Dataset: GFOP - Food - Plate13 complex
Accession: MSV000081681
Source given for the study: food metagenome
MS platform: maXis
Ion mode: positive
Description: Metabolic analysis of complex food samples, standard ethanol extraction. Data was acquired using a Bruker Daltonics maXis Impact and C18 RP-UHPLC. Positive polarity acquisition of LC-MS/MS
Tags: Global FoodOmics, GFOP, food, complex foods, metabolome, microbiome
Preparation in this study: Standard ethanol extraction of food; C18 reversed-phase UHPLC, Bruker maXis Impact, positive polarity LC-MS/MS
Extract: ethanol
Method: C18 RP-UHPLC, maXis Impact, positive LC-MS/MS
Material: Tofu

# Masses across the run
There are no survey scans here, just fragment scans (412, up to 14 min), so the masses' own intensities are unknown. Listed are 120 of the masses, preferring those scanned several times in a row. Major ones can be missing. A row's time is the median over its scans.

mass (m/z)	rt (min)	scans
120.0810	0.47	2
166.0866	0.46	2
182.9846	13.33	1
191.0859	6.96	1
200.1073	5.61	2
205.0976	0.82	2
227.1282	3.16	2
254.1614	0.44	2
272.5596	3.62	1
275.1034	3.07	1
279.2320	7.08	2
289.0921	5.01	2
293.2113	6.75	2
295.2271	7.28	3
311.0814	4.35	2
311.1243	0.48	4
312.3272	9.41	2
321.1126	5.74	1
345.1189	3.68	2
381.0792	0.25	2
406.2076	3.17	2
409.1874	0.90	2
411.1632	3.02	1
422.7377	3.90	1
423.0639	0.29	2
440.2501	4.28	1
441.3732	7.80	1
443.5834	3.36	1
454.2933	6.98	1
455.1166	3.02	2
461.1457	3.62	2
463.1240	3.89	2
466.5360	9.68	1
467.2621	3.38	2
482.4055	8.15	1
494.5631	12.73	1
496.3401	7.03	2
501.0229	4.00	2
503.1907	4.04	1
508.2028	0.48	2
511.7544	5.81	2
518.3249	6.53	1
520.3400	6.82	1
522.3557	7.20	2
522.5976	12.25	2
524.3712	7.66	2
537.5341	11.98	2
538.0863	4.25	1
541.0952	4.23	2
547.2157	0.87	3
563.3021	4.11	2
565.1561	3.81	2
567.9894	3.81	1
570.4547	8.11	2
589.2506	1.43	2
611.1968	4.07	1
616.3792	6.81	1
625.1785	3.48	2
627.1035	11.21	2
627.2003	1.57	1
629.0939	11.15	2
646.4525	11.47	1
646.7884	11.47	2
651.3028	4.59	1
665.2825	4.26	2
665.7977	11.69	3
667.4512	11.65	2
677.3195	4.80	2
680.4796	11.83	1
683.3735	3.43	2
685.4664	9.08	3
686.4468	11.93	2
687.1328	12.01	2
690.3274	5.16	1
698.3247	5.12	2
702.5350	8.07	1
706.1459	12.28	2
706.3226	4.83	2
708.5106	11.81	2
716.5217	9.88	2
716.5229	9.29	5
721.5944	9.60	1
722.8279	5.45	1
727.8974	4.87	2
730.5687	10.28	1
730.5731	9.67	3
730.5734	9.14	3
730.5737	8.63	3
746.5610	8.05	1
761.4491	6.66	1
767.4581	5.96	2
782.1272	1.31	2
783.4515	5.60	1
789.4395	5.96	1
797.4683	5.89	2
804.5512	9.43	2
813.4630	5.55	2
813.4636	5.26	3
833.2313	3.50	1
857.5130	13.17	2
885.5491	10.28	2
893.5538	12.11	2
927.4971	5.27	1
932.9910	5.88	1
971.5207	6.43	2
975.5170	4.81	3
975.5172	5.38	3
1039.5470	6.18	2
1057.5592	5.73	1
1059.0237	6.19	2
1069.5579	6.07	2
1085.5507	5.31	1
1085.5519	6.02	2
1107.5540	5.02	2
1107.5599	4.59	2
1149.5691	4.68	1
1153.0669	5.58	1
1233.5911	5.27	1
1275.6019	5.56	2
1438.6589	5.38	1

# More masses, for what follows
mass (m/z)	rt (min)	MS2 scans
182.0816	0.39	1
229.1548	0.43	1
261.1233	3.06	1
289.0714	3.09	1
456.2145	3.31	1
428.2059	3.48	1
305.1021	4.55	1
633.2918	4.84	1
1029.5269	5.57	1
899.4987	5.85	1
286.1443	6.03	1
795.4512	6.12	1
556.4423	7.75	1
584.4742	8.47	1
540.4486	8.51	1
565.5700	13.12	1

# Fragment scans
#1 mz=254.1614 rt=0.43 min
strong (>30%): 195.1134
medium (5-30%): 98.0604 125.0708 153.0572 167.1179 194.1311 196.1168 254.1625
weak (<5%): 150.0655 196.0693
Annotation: [M+H]+ of C11H19N5O2; a weak lead is Verpacamide A, NC(N)=NCCCC1NC(=O)C2CCCN2C1=O or something close to it.
Annotated peaks:
- 98.0604 C5H8NO+
- 125.0708 C6H9N2O+
- 150.0655 C7H8N3O+
- 167.1179 C9H15N2O+ (loss of C2H5N3O)
- 195.1134 C10H15N2O2+ (loss of CH5N3)
- 254.1625 C11H20N5O2+ precursor

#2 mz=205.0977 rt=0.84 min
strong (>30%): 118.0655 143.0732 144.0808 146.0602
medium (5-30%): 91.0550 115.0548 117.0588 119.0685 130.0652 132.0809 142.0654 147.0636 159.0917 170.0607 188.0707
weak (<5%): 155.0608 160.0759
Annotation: Level 2: Tryptophan | C11H12N2O2 | [M+H]+ | c1(CC(N)C(=O)O)c[nH]c2ccccc12. Belongs to Organoheterocyclic compounds / Indoles and derivatives.
Annotated peaks:
- 91.0550 C7H7+
- 115.0548 C9H7+ (loss of C2H6N2O2)
- 118.0655 C8H8N+ (piece *c1c[nH]c2ccccc12)
- 130.0652 C9H8N+ indolylmethyl (quinolinium)
- 132.0809 C9H10N+ (piece *Cc1c[nH]c2ccccc12)
- 142.0654 C10H8N+ (loss of CH5NO2)
- 143.0732 C10H9N+•
- 144.0808 C10H10N+ (loss of CH3NO2)
- 146.0602 C9H8NO+ (loss of C2H5NO)
- 159.0917 C10H11N2+ tryptophan immonium
- 170.0607 C11H8NO+ (loss of H2O + NH3)
- 188.0707 C11H10NO2+ (loss of NH3)

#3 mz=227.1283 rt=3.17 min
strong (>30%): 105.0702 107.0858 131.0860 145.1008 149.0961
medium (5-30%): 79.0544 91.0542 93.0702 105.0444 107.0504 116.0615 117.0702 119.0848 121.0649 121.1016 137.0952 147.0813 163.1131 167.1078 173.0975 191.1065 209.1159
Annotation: [M+H]+, C12H18O4, O=C(O)CC1CCC(=O)C1CC=CCCO, 12-hydroxyjasmonic acid [level 2]. Compound class: Lipids and lipid-like molecules / Fatty Acyls.
Annotated peaks:
- 79.0544 C6H7+
- 91.0542 C7H7+
- 93.0702 C7H9+
- 105.0702 C8H9+
- 107.0858 C8H11+
- 116.0615 C9H8+•
- 117.0702 C9H9+
- 119.0848 C9H11+
- 121.0649 C8H9O+
- 121.1016 C9H13+
- 131.0860 C10H11+
- 145.1008 C11H13+
- 147.0813 C10H11O+
- 149.0961 C10H13O+ (loss of C2H6O3)
- 167.1078 C10H15O2+ (piece *C1CCC(=O)C1CC=CCCO)
- 191.1065 C12H15O2+ (loss of 2 H2O)

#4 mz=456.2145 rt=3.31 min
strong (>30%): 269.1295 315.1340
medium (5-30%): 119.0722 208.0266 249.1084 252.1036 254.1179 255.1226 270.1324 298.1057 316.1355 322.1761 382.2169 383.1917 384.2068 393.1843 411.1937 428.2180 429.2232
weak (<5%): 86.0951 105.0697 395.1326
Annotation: [M+H]+ of C24H29N3O6; a weak lead is Renieramide, CC(C)CC1NC(=O)C(N)Cc2ccc(O)c(c2)Oc2ccc(cc2)CC(C(=O)O)NC1=O or something close to it. Class: Carboxylic acids and derivatives.
Structure candidates for C24H29N3O6 [M+H]+, most likely first:
- Renieramide, CC(C)CC1NC(=O)C(N)Cc2ccc(O)c(c2)Oc2ccc(cc2)CC(C(=O)O)NC1=O, p=0.35
- CCC(C)C1NC(=O)C(N)Cc2ccc(O)c(c2)Oc2ccc(cc2)CC(C(=O)O)NC1=O (in silico), p=0.07
- something else, p=0.58
Annotated peaks:
- 105.0697 C8H9+
- 119.0722 C8H9N+•
- 249.1084 C9H17N2O6+
- 252.1036 C16H14NO2+
- 254.1179 C16H16NO2+
- 269.1295 C16H17N2O2+
- 315.1340 C17H19N2O4+
- 322.1761 C16H24N3O4+
- 411.1937 C23H27N2O5+ (loss of CH3NO)
- 428.2180 C23H30N3O5+ (loss of CO)

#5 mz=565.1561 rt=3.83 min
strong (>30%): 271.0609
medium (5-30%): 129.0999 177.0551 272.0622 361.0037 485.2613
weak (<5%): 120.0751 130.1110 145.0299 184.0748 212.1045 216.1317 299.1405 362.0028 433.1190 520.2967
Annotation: Likely Apiin, O=c1cc(-c2ccc(O)cc2)oc2cc(OC3OC(CO)C(O)C(O)C3OC3OCC(O)(CO)C3O)cc(O)c12 or a close isomer (C26H28O14, [M+H]+).
Structure candidates, most likely first:
- Apiin, O=c1cc(-c2ccc(O)cc2)oc2cc(OC3OC(CO)C(O)C(O)C3OC3OCC(O)(CO)C3O)cc(O)c12 as [M+H]+, p=0.46
- Pelargonidin 3-lathyroside, OCC1OC(Oc2cc3c(O)cc(O)cc3[o+]c2-c2ccc(O)cc2)C(OC2OCC(O)C(O)C2O)C(O)C1O as [M]+, p=0.04
- something else, p=0.50
Annotated peaks:
- 177.0551 C10H9O3+
- 271.0609 C15H11O5+
- 361.0037 C12H9O13+

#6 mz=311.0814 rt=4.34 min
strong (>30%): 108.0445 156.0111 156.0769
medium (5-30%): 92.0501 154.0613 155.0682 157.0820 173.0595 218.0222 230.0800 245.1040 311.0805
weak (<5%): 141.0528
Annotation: Likely Sulfadimethoxine, COc1cc(NS(=O)(=O)c2ccc(N)cc2)nc(OC)n1 (C12H14N4O4S, [M+H]+). Class: Benzene and substituted derivatives.
Structure candidates for C12H14N4O4S [M+H]+, most likely first:
- Sulfadimethoxine, COc1cc(NS(=O)(=O)c2ccc(N)cc2)nc(OC)n1, p=0.79
- sulphamoprine, COc1cc(OC)nc(NS(=O)(=O)c2ccc(N)cc2)n1, p=0.09
- Sulfadoxine, COc1ncnc(NS(=O)(=O)c2ccc(N)cc2)c1OC, p=0.05
- something else, p=0.07
Annotated peaks:
- 92.0501 C6H6N+ (piece *c1ccc(N)cc1)
- 108.0445 C6H6NO+
- 154.0613 C6H8N3O2+ (piece *Nc1cc(OC)nc(OC)n1)
- 156.0111 C6H6NO2S+ (piece *S(=O)(=O)c1ccc(N)cc1)
- 156.0769 C6H10N3O2+ (piece *Nc1cc(OC)nc(OC)n1)
- 218.0222 C6H8N3O4S+ (piece *S(=O)(=O)Nc1cc(OC)nc(OC)n1)
- 245.1040 C12H13N4O2+ (loss of H2O2S)
- 311.0805 C12H15N4O4S+ precursor

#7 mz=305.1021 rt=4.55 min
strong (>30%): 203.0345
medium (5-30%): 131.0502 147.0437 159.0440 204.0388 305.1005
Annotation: [M+H]+, C16H16O6, CC(C)(O)C(O)COc1c2ccoc2cc2oc(=O)ccc12, Oxypeucedanin [level 2]. Belongs to Coumarins and derivatives.
Annotated peaks:
- 131.0502 C9H7O+
- 147.0437 C9H7O2+
- 159.0440 C10H7O2+
- 203.0345 C11H7O4+ (piece *Oc1c2ccoc2cc2oc(=O)ccc12)
- 305.1005 C16H17O6+ precursor

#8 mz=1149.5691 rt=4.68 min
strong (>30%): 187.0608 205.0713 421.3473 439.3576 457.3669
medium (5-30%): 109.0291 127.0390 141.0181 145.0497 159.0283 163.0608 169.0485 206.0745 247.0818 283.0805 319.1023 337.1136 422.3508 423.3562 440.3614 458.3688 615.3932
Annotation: [M+H]+ of C55H88O25; a weak lead is CC(=O)OC1C(OC2OC(C)C(O)C(O)C2O)C(C)(C)CC2C3=CCC4C5(C)CCC(OC6OC(C(=O)O)C(O)C(OC7OC(CO)C(O)C7O)C6OC6OC(CO)C(O)C(O)C6O)C(C)(C)C5CCC4(C)C3(C)CC(O)C21CO or something close to it.
Annotated peaks:
- 109.0291 C6H5O2+
- 127.0390 C6H7O3+
- 141.0181 C6H5O4+
- 145.0497 C6H9O4+
- 159.0283 C6H7O5+
- 163.0608 C6H11O5+
- 187.0608 C8H11O5+
- 205.0713 C8H13O6+
- 247.0818 C10H15O7+
- 283.0805 C13H15O7+
- 319.1023 C13H19O9+
- 337.1136 C13H21O10+
- 421.3473 C30H45O+
- 439.3576 C30H47O2+
- 457.3669 C30H49O3+

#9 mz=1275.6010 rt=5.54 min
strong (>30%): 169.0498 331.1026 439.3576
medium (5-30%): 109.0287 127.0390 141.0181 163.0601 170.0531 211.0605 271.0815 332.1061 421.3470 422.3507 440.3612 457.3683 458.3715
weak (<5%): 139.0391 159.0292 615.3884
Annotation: Likely Soyasaponin Af, CC(=O)OCC1OC(OC2C(O)COC(OC3C(O)C(C)(C)CC4C5=CCC6C7(C)CCC(OC8OC(C(=O)O)C(O)C(O)C8OC8OC(CO)C(O)C(O)C8O)C(C)(CO)C7CCC6(C)C5(C)CCC43C)C2O)C(OC(C)=O)C(OC(C)=O)C1OC(C)=O or a close isomer (C61H94O28, [M+H]+). Class: Organooxygen compounds.
Annotated peaks:
- 109.0287 C6H5O2+
- 127.0390 C6H7O3+
- 139.0391 C7H7O3+
- 141.0181 C6H5O4+
- 163.0601 C6H11O5+
- 169.0498 C8H9O4+
- 211.0605 C10H11O5+
- 271.0815 C12H15O7+
- 331.1026 C14H19O9+
- 421.3470 C30H45O+
- 439.3576 C30H47O2+
- 457.3683 C30H49O3+

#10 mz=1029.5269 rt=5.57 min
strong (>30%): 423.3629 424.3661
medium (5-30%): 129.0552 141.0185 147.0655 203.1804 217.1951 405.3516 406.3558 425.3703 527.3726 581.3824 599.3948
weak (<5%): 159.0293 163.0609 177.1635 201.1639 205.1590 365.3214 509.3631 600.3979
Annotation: [M+H]+ of C51H80O21: Pisumsaponin I, CC1OC(OC2C(OC3C(OC4CCC5(C)C(CCC6(C)C5CC=C5C7CC(C)(C)CC(OC(=O)CC(=O)O)C7(C)CCC56C)C4(C)CO)OC(C(=O)O)C(O)C3O)OC(CO)C(O)C2O)C(O)C(O)C1O, or an isomer much like it. Class: Prenol lipids.
Annotated peaks:
- 129.0552 C6H9O3+
- 141.0185 C6H5O4+
- 147.0655 C6H11O4+
- 159.0293 C6H7O5+
- 203.1804 C15H23+
- 217.1951 C16H25+
- 365.3214 C27H41+
- 405.3516 C30H45+
- 423.3629 C30H47O+
- 509.3631 C33H49O4+
- 581.3824 C36H53O6+
- 599.3948 C36H55O7+

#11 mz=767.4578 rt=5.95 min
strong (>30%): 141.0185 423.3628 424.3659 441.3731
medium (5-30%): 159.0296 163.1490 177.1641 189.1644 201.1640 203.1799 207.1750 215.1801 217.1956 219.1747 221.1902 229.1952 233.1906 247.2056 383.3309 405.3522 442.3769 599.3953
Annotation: Likely Soyasaponin IV, CC1(C)CC(O)C2(C)CCC3(C)C(=CCC4C5(C)CCC(OC6OC(C(=O)O)C(O)C(O)C6OC6OCC(O)C(O)C6O)C(C)(CO)C5CCC43C)C2C1 or a close isomer (C41H66O13, [M+H]+).
Structure candidates for C41H66O13 [M+H]+, most likely first:
- Soyasaponin IV, CC1(C)CC(O)C2(C)CCC3(C)C(=CCC4C5(C)CCC(OC6OC(C(=O)O)C(O)C(O)C6OC6OCC(O)C(O)C6O)C(C)(CO)C5CCC43C)C2C1, p=0.31
- CC1(C)CC(O)C2(C)CCC3(C)C(=CCC4C5(C)CCC(OC6OC(C(=O)O)C(O)C(O)C6OC6OC(CO)C(O)C6O)C(C)(CO)C5CCC43C)C2C1, p=0.05
- something else, p=0.64
Annotated peaks:
- 141.0185 C6H5O4+
- 159.0296 C6H7O5+
- 163.1490 C12H19+
- 177.1641 C13H21+
- 189.1644 C14H21+
- 201.1640 C15H21+
- 203.1799 C15H23+
- 207.1750 C14H23O+
- 215.1801 C16H23+
- 217.1956 C16H25+
- 219.1747 C15H23O+
- 221.1902 C15H25O+
- 229.1952 C17H25+
- 233.1906 C16H25O+
- 247.2056 C17H27O+
- 383.3309 C27H43O+
- 405.3522 C30H45+
- 423.3628 C30H47O+
- 441.3731 C30H49O2+
- 599.3953 C36H55O7+

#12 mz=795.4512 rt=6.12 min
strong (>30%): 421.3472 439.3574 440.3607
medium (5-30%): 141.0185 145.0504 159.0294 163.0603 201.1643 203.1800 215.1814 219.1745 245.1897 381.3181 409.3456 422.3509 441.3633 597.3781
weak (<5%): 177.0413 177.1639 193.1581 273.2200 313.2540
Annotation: Likely CC1(C)CC(=O)C2(C)CCC3(C)C(=CCC4C5(C)CCC(OC6OC(C(=O)O)C(O)C(O)C6OC6OC(CO)C(O)C(O)C6O)C(C)(CO)C5CCC43C)C2C1 or a close isomer (C42H66O14, [M+H]+).
Annotated peaks:
- 141.0185 C6H5O4+
- 145.0504 C6H9O4+
- 159.0294 C6H7O5+
- 163.0603 C6H11O5+
- 177.1639 C13H21+
- 193.1581 C13H21O+
- 201.1643 C15H21+
- 203.1800 C15H23+
- 219.1745 C15H23O+
- 245.1897 C17H25O+
- 313.2540 C22H33O+
- 409.3456 C29H45O+
- 421.3472 C30H45O+
- 439.3574 C30H47O2+
- 597.3781 C36H53O7+

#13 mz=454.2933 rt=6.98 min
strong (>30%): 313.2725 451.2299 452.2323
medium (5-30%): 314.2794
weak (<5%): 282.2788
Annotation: [M+H]+ of LPE 16:0, C21H44NO7P (rule-based lipid annotation).
Annotated peaks:
- 282.2788 C18H36NO+

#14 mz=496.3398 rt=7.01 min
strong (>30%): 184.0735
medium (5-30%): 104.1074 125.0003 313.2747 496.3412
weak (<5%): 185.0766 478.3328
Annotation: Lipid: LPC 16:0 (C24H50NO7P, [M+H]+).
Annotated peaks:
- 104.1074 C5H14NO+
- 125.0003 C2H6O4P+
- 184.0735 C5H15NO4P+
- 313.2747 C19H37O3+
- 496.3412 C24H51NO7P+ precursor

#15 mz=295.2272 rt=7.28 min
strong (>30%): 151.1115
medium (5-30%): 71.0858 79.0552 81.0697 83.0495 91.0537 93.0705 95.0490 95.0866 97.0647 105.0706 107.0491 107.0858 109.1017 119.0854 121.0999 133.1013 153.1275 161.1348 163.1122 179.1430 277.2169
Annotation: Level 3: C18H30O3 | [M+H]+ | FA 18:3;O or isomer.
Annotated peaks:
- 71.0858 C5H11+
- 79.0552 C6H7+
- 81.0697 C6H9+
- 83.0495 C5H7O+
- 91.0537 C7H7+
- 93.0705 C7H9+
- 95.0490 C6H7O+
- 95.0866 C7H11+
- 97.0647 C6H9O+
- 105.0706 C8H9+
- 107.0491 C7H7O+
- 107.0858 C8H11+
- 109.1017 C8H13+
- 119.0854 C9H11+
- 133.1013 C10H13+
- 151.1115 C10H15O+
- 153.1275 C10H17O+
- 163.1122 C11H15O+
- 179.1430 C12H19O+
- 277.2169 C18H29O2+ (loss of H2O)

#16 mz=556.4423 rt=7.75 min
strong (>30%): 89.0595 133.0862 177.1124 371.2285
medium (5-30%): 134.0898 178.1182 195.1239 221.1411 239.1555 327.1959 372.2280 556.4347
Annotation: Likely Octaethylene glycol monododecyl ether, CCCCCCCCCCCCOCCOCCOCCOCCOCCOCCOCCOCCO or a close isomer (C28H58O9, [M+NH4]+). Class: Organooxygen compounds.
Annotated peaks:
- 89.0595 C4H9O2+
- 133.0862 C6H13O3+
- 177.1124 C8H17O4+
- 195.1239 C8H19O5+
- 371.2285 C16H35O9+

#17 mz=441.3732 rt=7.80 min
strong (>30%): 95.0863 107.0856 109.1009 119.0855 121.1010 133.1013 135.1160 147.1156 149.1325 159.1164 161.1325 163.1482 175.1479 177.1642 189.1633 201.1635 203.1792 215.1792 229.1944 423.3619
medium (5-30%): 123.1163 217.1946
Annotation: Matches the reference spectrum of Soyaspongenol C. Formula C30H48O2, ion [M+H]+, structure CC12CCC(O)C(C)(CO)C1CCC1(C)C2CC=C2C3CC(C)(C)C=CC3(C)CCC21C. Class: Prenol lipids.
Annotated peaks:
- 95.0863 C7H11+
- 107.0856 C8H11+
- 109.1009 C8H13+
- 119.0855 C9H11+
- 121.1010 C9H13+
- 123.1163 C9H15+
- 133.1013 C10H13+
- 149.1325 C11H17+
- 159.1164 C12H15+
- 161.1325 C12H17+
- 163.1482 C12H19+
- 175.1479 C13H19+
- 177.1642 C13H21+
- 189.1633 C14H21+
- 201.1635 C15H21+
- 203.1792 C15H23+
- 215.1792 C16H23+
- 217.1946 C16H25+
- 229.1944 C17H25+
- 423.3619 C30H47O+ (loss of H2O)

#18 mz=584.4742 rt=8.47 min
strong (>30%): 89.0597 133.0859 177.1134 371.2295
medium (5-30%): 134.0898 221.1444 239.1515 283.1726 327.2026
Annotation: [M+NH4]+ of C30H62O9; a weak lead is CCCCCCCCCCCCCCOCCOCCOCCOCCOCCOCCOCCOCCO or something close to it. Class: Organooxygen compounds.
Annotated peaks:
- 89.0597 C4H9O2+
- 133.0859 C6H13O3+
- 177.1134 C8H17O4+
- 239.1515 C13H21NO3+•
- 327.2026 C14H31O8+
- 371.2295 C16H35O9+

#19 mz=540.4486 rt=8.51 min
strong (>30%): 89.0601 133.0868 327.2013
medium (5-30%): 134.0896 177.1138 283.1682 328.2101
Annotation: [M+NH4]+ of C28H58O8; a weak lead is CCCCCCCCCCCCCCOCCOCCOCCOCCOCCOCCOCCO or something close to it. Class: Organooxygen compounds.
Annotated peaks:
- 327.2013 C14H31O8+

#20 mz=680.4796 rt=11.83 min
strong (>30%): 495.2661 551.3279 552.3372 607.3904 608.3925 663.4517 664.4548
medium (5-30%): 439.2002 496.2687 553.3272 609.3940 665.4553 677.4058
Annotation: Likely Tris(2,4-di-tert-butylphenyl)phosphate, CC(C)(C)c1ccc(OP(=O)(Oc2ccc(C(C)(C)C)cc2C(C)(C)C)Oc2ccc(C(C)(C)C)cc2C(C)(C)C)c(C(C)(C)C)c1 (C42H63O4P, [M+NH4]+). Class: Organic phosphoric acids and derivatives.
Structure candidates for C42H63O4P [M+NH4]+, most likely first:
- Tris(2,4-di-tert-butylphenyl)phosphate, CC(C)(C)c1ccc(OP(=O)(Oc2ccc(C(C)(C)C)cc2C(C)(C)C)Oc2ccc(C(C)(C)C)cc2C(C)(C)C)c(C(C)(C)C)c1, p=0.80
- something else, p=0.20
Annotated peaks:
- 495.2661 C30H40O4P+
- 551.3279 C34H48O4P+
- 552.3372 C34H49O4P+•
- 607.3904 C38H56O4P+ (loss of C4H11N)
- 663.4517 C42H64O4P+ (loss of NH3)

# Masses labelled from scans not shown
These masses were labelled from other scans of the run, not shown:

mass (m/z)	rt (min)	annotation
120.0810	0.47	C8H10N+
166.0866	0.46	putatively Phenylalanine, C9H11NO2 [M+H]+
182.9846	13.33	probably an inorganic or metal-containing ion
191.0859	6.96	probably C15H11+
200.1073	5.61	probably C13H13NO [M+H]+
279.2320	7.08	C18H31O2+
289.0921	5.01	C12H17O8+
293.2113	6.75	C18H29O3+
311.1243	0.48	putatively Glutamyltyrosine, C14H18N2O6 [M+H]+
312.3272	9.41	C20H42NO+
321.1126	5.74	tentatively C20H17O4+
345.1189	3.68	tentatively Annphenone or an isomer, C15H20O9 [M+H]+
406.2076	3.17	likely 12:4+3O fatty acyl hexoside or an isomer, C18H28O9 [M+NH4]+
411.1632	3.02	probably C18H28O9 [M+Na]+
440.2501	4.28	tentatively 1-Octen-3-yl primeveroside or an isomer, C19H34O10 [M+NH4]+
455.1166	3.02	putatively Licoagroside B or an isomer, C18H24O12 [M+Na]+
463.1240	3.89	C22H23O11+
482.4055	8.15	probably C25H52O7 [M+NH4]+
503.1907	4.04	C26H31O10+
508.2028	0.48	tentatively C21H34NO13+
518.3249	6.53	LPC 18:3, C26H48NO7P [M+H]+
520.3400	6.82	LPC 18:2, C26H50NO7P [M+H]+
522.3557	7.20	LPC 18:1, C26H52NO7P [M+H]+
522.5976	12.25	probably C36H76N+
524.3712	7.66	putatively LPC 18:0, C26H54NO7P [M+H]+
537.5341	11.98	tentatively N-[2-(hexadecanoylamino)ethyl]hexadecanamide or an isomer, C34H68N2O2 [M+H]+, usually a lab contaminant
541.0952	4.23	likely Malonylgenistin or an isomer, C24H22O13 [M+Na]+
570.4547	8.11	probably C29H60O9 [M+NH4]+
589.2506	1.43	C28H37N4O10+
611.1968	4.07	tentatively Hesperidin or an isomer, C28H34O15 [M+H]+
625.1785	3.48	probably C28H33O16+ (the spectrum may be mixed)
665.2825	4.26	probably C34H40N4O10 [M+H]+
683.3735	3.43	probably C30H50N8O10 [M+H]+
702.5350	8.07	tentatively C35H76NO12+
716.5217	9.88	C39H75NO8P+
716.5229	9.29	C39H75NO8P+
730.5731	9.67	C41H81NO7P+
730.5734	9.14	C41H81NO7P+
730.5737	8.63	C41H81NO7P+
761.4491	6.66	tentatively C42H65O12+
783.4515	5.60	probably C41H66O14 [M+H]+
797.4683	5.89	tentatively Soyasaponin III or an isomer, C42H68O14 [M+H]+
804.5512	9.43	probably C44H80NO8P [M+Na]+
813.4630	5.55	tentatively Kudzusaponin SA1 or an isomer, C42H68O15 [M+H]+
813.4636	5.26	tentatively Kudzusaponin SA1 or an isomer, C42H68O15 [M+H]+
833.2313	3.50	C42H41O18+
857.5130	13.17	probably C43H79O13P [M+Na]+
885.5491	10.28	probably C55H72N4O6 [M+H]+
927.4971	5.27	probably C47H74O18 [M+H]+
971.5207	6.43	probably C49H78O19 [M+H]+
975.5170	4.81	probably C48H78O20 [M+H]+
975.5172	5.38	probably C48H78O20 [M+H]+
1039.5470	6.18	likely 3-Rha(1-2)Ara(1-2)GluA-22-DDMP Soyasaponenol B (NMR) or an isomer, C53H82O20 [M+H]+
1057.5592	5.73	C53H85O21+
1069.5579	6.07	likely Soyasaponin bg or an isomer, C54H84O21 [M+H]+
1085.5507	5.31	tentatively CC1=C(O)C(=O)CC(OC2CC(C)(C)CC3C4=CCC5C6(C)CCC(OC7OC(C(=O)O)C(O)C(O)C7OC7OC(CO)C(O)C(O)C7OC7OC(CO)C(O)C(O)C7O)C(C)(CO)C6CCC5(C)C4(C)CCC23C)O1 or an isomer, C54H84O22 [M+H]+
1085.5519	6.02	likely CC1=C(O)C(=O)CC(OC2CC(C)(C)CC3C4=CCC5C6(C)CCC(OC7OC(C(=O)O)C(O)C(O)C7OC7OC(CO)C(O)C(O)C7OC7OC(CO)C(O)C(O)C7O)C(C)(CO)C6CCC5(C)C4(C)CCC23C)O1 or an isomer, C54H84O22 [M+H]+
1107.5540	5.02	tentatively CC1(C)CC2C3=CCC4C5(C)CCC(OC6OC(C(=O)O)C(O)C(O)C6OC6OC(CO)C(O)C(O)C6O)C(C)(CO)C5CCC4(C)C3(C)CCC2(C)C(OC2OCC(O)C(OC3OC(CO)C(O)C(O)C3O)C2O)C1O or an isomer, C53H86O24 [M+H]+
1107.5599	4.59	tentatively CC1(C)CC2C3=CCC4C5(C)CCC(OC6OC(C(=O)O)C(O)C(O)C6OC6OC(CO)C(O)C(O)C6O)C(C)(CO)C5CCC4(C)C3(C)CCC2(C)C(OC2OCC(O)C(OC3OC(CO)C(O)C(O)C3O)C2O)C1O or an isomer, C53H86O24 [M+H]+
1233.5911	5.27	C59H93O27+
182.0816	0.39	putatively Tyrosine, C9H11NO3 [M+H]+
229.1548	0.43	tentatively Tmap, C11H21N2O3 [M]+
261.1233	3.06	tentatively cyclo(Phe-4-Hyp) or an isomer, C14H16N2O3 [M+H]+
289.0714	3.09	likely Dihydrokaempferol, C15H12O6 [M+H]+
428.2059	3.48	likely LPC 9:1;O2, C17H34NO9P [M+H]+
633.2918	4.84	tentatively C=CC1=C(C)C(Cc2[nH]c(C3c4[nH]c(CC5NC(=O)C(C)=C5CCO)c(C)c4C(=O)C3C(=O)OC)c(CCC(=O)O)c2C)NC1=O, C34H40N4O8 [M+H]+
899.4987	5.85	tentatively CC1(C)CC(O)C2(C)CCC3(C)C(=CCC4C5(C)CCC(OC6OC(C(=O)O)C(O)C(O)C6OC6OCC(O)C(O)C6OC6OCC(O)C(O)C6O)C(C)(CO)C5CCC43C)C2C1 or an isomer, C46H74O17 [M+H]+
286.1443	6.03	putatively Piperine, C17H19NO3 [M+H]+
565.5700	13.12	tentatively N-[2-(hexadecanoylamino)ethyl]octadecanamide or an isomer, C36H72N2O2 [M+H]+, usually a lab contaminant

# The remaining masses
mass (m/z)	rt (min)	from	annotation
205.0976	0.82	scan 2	putatively Tryptophan, C11H12N2O2 [M+H]+
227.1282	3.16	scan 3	putatively 12-hydroxyjasmonic acid, C12H18O4 [M+H]+
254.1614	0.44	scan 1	tentatively Verpacamide A or an isomer, C11H19N5O2 [M+H]+
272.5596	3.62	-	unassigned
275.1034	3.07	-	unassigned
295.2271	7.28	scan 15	tentatively FA 18:3;O or an isomer, C18H30O3 [M+H]+
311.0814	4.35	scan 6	likely Sulfadimethoxine, C12H14N4O4S [M+H]+, often an added standard
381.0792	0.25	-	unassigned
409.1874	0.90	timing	probably [2M+H]+ of the molecule that gives 205.0976 (putatively Tryptophan)
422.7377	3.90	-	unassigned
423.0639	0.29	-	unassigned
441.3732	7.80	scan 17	putatively Soyaspongenol C, C30H48O2 [M+H]+
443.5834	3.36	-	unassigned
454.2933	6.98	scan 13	LPE 16:0, C21H44NO7P [M+H]+
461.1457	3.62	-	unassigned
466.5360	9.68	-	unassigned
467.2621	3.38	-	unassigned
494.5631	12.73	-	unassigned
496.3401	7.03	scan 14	LPC 16:0, C24H50NO7P [M+H]+
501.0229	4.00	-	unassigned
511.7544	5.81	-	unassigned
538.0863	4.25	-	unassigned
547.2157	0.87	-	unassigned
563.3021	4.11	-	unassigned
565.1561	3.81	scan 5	likely Apiin or an isomer, C26H28O14 [M+H]+
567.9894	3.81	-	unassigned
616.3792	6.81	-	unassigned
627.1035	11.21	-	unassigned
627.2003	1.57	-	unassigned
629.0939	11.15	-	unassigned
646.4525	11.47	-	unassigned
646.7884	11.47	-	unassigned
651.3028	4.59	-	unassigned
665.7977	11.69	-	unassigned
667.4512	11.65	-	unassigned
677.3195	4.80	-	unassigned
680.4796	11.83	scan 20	likely Tris(2,4-di-tert-butylphenyl)phosphate, C42H63O4P [M+NH4]+, usually a lab contaminant
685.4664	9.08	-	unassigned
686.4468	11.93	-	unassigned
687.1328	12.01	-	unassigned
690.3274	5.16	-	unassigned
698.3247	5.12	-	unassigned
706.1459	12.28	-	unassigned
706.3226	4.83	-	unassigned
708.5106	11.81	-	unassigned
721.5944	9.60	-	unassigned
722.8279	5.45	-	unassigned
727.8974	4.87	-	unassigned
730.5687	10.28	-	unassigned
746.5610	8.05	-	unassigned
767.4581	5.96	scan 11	likely Soyasaponin IV or an isomer, C41H66O13 [M+H]+
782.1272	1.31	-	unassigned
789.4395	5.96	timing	probably [M+Na]+ of the molecule that gives 767.4581 (likely Soyasaponin IV or an isomer)
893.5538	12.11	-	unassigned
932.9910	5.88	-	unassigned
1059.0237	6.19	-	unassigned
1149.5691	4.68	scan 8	tentatively CC(=O)OC1C(OC2OC(C)C(O)C(O)C2O)C(C)(C)CC2C3=CCC4C5(C)CCC(OC6OC(C(=O)O)C(O)C(OC7OC(CO)C(O)C7O)C6OC6OC(CO)C(O)C(O)C6O)C(C)(C)C5CCC4(C)C3(C)CC(O)C21CO or an isomer, C55H88O25 [M+H]+
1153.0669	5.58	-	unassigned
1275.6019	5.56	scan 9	likely Soyasaponin Af or an isomer, C61H94O28 [M+H]+
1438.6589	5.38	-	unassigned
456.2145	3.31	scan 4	tentatively Renieramide or an isomer, C24H29N3O6 [M+H]+
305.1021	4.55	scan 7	putatively Oxypeucedanin, C16H16O6 [M+H]+
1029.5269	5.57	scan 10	Pisumsaponin I or an isomer, C51H80O21 [M+H]+
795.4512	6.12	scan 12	likely CC1(C)CC(=O)C2(C)CCC3(C)C(=CCC4C5(C)CCC(OC6OC(C(=O)O)C(O)C(O)C6OC6OC(CO)C(O)C(O)C6O)C(C)(CO)C5CCC43C)C2C1 or an isomer, C42H66O14 [M+H]+
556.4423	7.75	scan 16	likely Octaethylene glycol monododecyl ether or an isomer, C28H58O9 [M+NH4]+, usually a lab contaminant
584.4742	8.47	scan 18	tentatively CCCCCCCCCCCCCCOCCOCCOCCOCCOCCOCCOCCOCCO or an isomer, C30H62O9 [M+NH4]+, usually a lab contaminant
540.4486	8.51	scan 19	tentatively CCCCCCCCCCCCCCOCCOCCOCCOCCOCCOCCOCCO or an isomer, C28H58O8 [M+NH4]+, usually a lab contaminant

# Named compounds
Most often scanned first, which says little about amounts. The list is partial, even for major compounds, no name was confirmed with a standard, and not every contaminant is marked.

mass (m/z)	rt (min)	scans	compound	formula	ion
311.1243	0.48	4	putatively Glutamyltyrosine	C14H18N2O6	[M+H]+
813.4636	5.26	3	tentatively Kudzusaponin SA1 or an isomer	C42H68O15	[M+H]+
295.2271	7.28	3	tentatively FA 18:3;O or an isomer	C18H30O3	[M+H]+
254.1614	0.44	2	tentatively Verpacamide A or an isomer	C11H19N5O2	[M+H]+
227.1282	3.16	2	putatively 12-hydroxyjasmonic acid	C12H18O4	[M+H]+
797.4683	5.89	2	tentatively Soyasaponin III or an isomer	C42H68O14	[M+H]+
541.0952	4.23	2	likely Malonylgenistin or an isomer	C24H22O13	[M+Na]+
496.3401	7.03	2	LPC 16:0	C24H50NO7P	[M+H]+
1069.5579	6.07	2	likely Soyasaponin bg or an isomer	C54H84O21	[M+H]+
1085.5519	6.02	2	likely CC1=C(O)C(=O)CC(OC2CC(C)(C)CC3C4=CCC5C6(C)CCC(OC7OC(C(=O)O)C(O)C(O)C7OC7OC(CO)C(O)C(O)C7OC7OC(CO)C(O)C(O)C7O)C(C)(CO)C6CCC5(C)C4(C)CCC23C)O1 or an isomer	C54H84O22	[M+H]+
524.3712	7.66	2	putatively LPC 18:0	C26H54NO7P	[M+H]+
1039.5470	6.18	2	likely 3-Rha(1-2)Ara(1-2)GluA-22-DDMP Soyasaponenol B (NMR) or an isomer	C53H82O20	[M+H]+
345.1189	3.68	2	tentatively Annphenone or an isomer	C15H20O9	[M+H]+
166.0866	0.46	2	putatively Phenylalanine	C9H11NO2	[M+H]+
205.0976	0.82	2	putatively Tryptophan	C11H12N2O2	[M+H]+
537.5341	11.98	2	tentatively N-[2-(hexadecanoylamino)ethyl]hexadecanamide or an isomer, usually a lab contaminant	C34H68N2O2	[M+H]+
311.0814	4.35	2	likely Sulfadimethoxine, often an added standard	C12H14N4O4S	[M+H]+
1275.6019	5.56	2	likely Soyasaponin Af or an isomer	C61H94O28	[M+H]+
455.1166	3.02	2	putatively Licoagroside B or an isomer	C18H24O12	[M+Na]+
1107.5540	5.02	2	tentatively CC1(C)CC2C3=CCC4C5(C)CCC(OC6OC(C(=O)O)C(O)C(O)C6OC6OC(CO)C(O)C(O)C6O)C(C)(CO)C5CCC4(C)C3(C)CCC2(C)C(OC2OCC(O)C(OC3OC(CO)C(O)C(O)C3O)C2O)C1O or an isomer	C53H86O24	[M+H]+
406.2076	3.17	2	likely 12:4+3O fatty acyl hexoside or an isomer	C18H28O9	[M+NH4]+
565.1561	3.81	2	likely Apiin or an isomer	C26H28O14	[M+H]+
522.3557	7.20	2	LPC 18:1	C26H52NO7P	[M+H]+
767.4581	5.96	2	likely Soyasaponin IV or an isomer	C41H66O13	[M+H]+
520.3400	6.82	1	LPC 18:2	C26H50NO7P	[M+H]+
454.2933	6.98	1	LPE 16:0	C21H44NO7P	[M+H]+
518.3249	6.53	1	LPC 18:3	C26H48NO7P	[M+H]+
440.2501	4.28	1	tentatively 1-Octen-3-yl primeveroside or an isomer	C19H34O10	[M+NH4]+
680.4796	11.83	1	likely Tris(2,4-di-tert-butylphenyl)phosphate, usually a lab contaminant	C42H63O4P	[M+NH4]+
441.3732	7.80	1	putatively Soyaspongenol C	C30H48O2	[M+H]+
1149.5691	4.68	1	tentatively CC(=O)OC1C(OC2OC(C)C(O)C(O)C2O)C(C)(C)CC2C3=CCC4C5(C)CCC(OC6OC(C(=O)O)C(O)C(OC7OC(CO)C(O)C7O)C6OC6OC(CO)C(O)C(O)C6O)C(C)(C)C5CCC4(C)C3(C)CC(O)C21CO or an isomer	C55H88O25	[M+H]+
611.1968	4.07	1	tentatively Hesperidin or an isomer	C28H34O15	[M+H]+
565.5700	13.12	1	tentatively N-[2-(hexadecanoylamino)ethyl]octadecanamide or an isomer, usually a lab contaminant	C36H72N2O2	[M+H]+
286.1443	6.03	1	putatively Piperine	C17H19NO3	[M+H]+
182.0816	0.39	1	putatively Tyrosine	C9H11NO3	[M+H]+
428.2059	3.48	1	likely LPC 9:1;O2	C17H34NO9P	[M+H]+
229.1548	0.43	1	tentatively Tmap	C11H21N2O3	[M]+
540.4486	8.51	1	tentatively CCCCCCCCCCCCCCOCCOCCOCCOCCOCCOCCOCCO or an isomer, usually a lab contaminant	C28H58O8	[M+NH4]+
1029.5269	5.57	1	Pisumsaponin I or an isomer	C51H80O21	[M+H]+
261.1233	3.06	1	tentatively cyclo(Phe-4-Hyp) or an isomer	C14H16N2O3	[M+H]+
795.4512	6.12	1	likely CC1(C)CC(=O)C2(C)CCC3(C)C(=CCC4C5(C)CCC(OC6OC(C(=O)O)C(O)C(O)C6OC6OC(CO)C(O)C(O)C6O)C(C)(CO)C5CCC43C)C2C1 or an isomer	C42H66O14	[M+H]+
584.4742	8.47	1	tentatively CCCCCCCCCCCCCCOCCOCCOCCOCCOCCOCCOCCOCCO or an isomer, usually a lab contaminant	C30H62O9	[M+NH4]+
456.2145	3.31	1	tentatively Renieramide or an isomer	C24H29N3O6	[M+H]+
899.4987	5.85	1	tentatively CC1(C)CC(O)C2(C)CCC3(C)C(=CCC4C5(C)CCC(OC6OC(C(=O)O)C(O)C(O)C6OC6OCC(O)C(O)C6OC6OCC(O)C(O)C6O)C(C)(CO)C5CCC43C)C2C1 or an isomer	C46H74O17	[M+H]+
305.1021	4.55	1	putatively Oxypeucedanin	C16H16O6	[M+H]+
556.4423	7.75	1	likely Octaethylene glycol monododecyl ether or an isomer, usually a lab contaminant	C28H58O9	[M+NH4]+
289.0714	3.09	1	likely Dihydrokaempferol	C15H12O6	[M+H]+
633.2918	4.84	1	tentatively C=CC1=C(C)C(Cc2[nH]c(C3c4[nH]c(CC5NC(=O)C(C)=C5CCO)c(C)c4C(=O)C3C(=O)OC)c(CCC(=O)O)c2C)NC1=O	C34H40N4O8	[M+H]+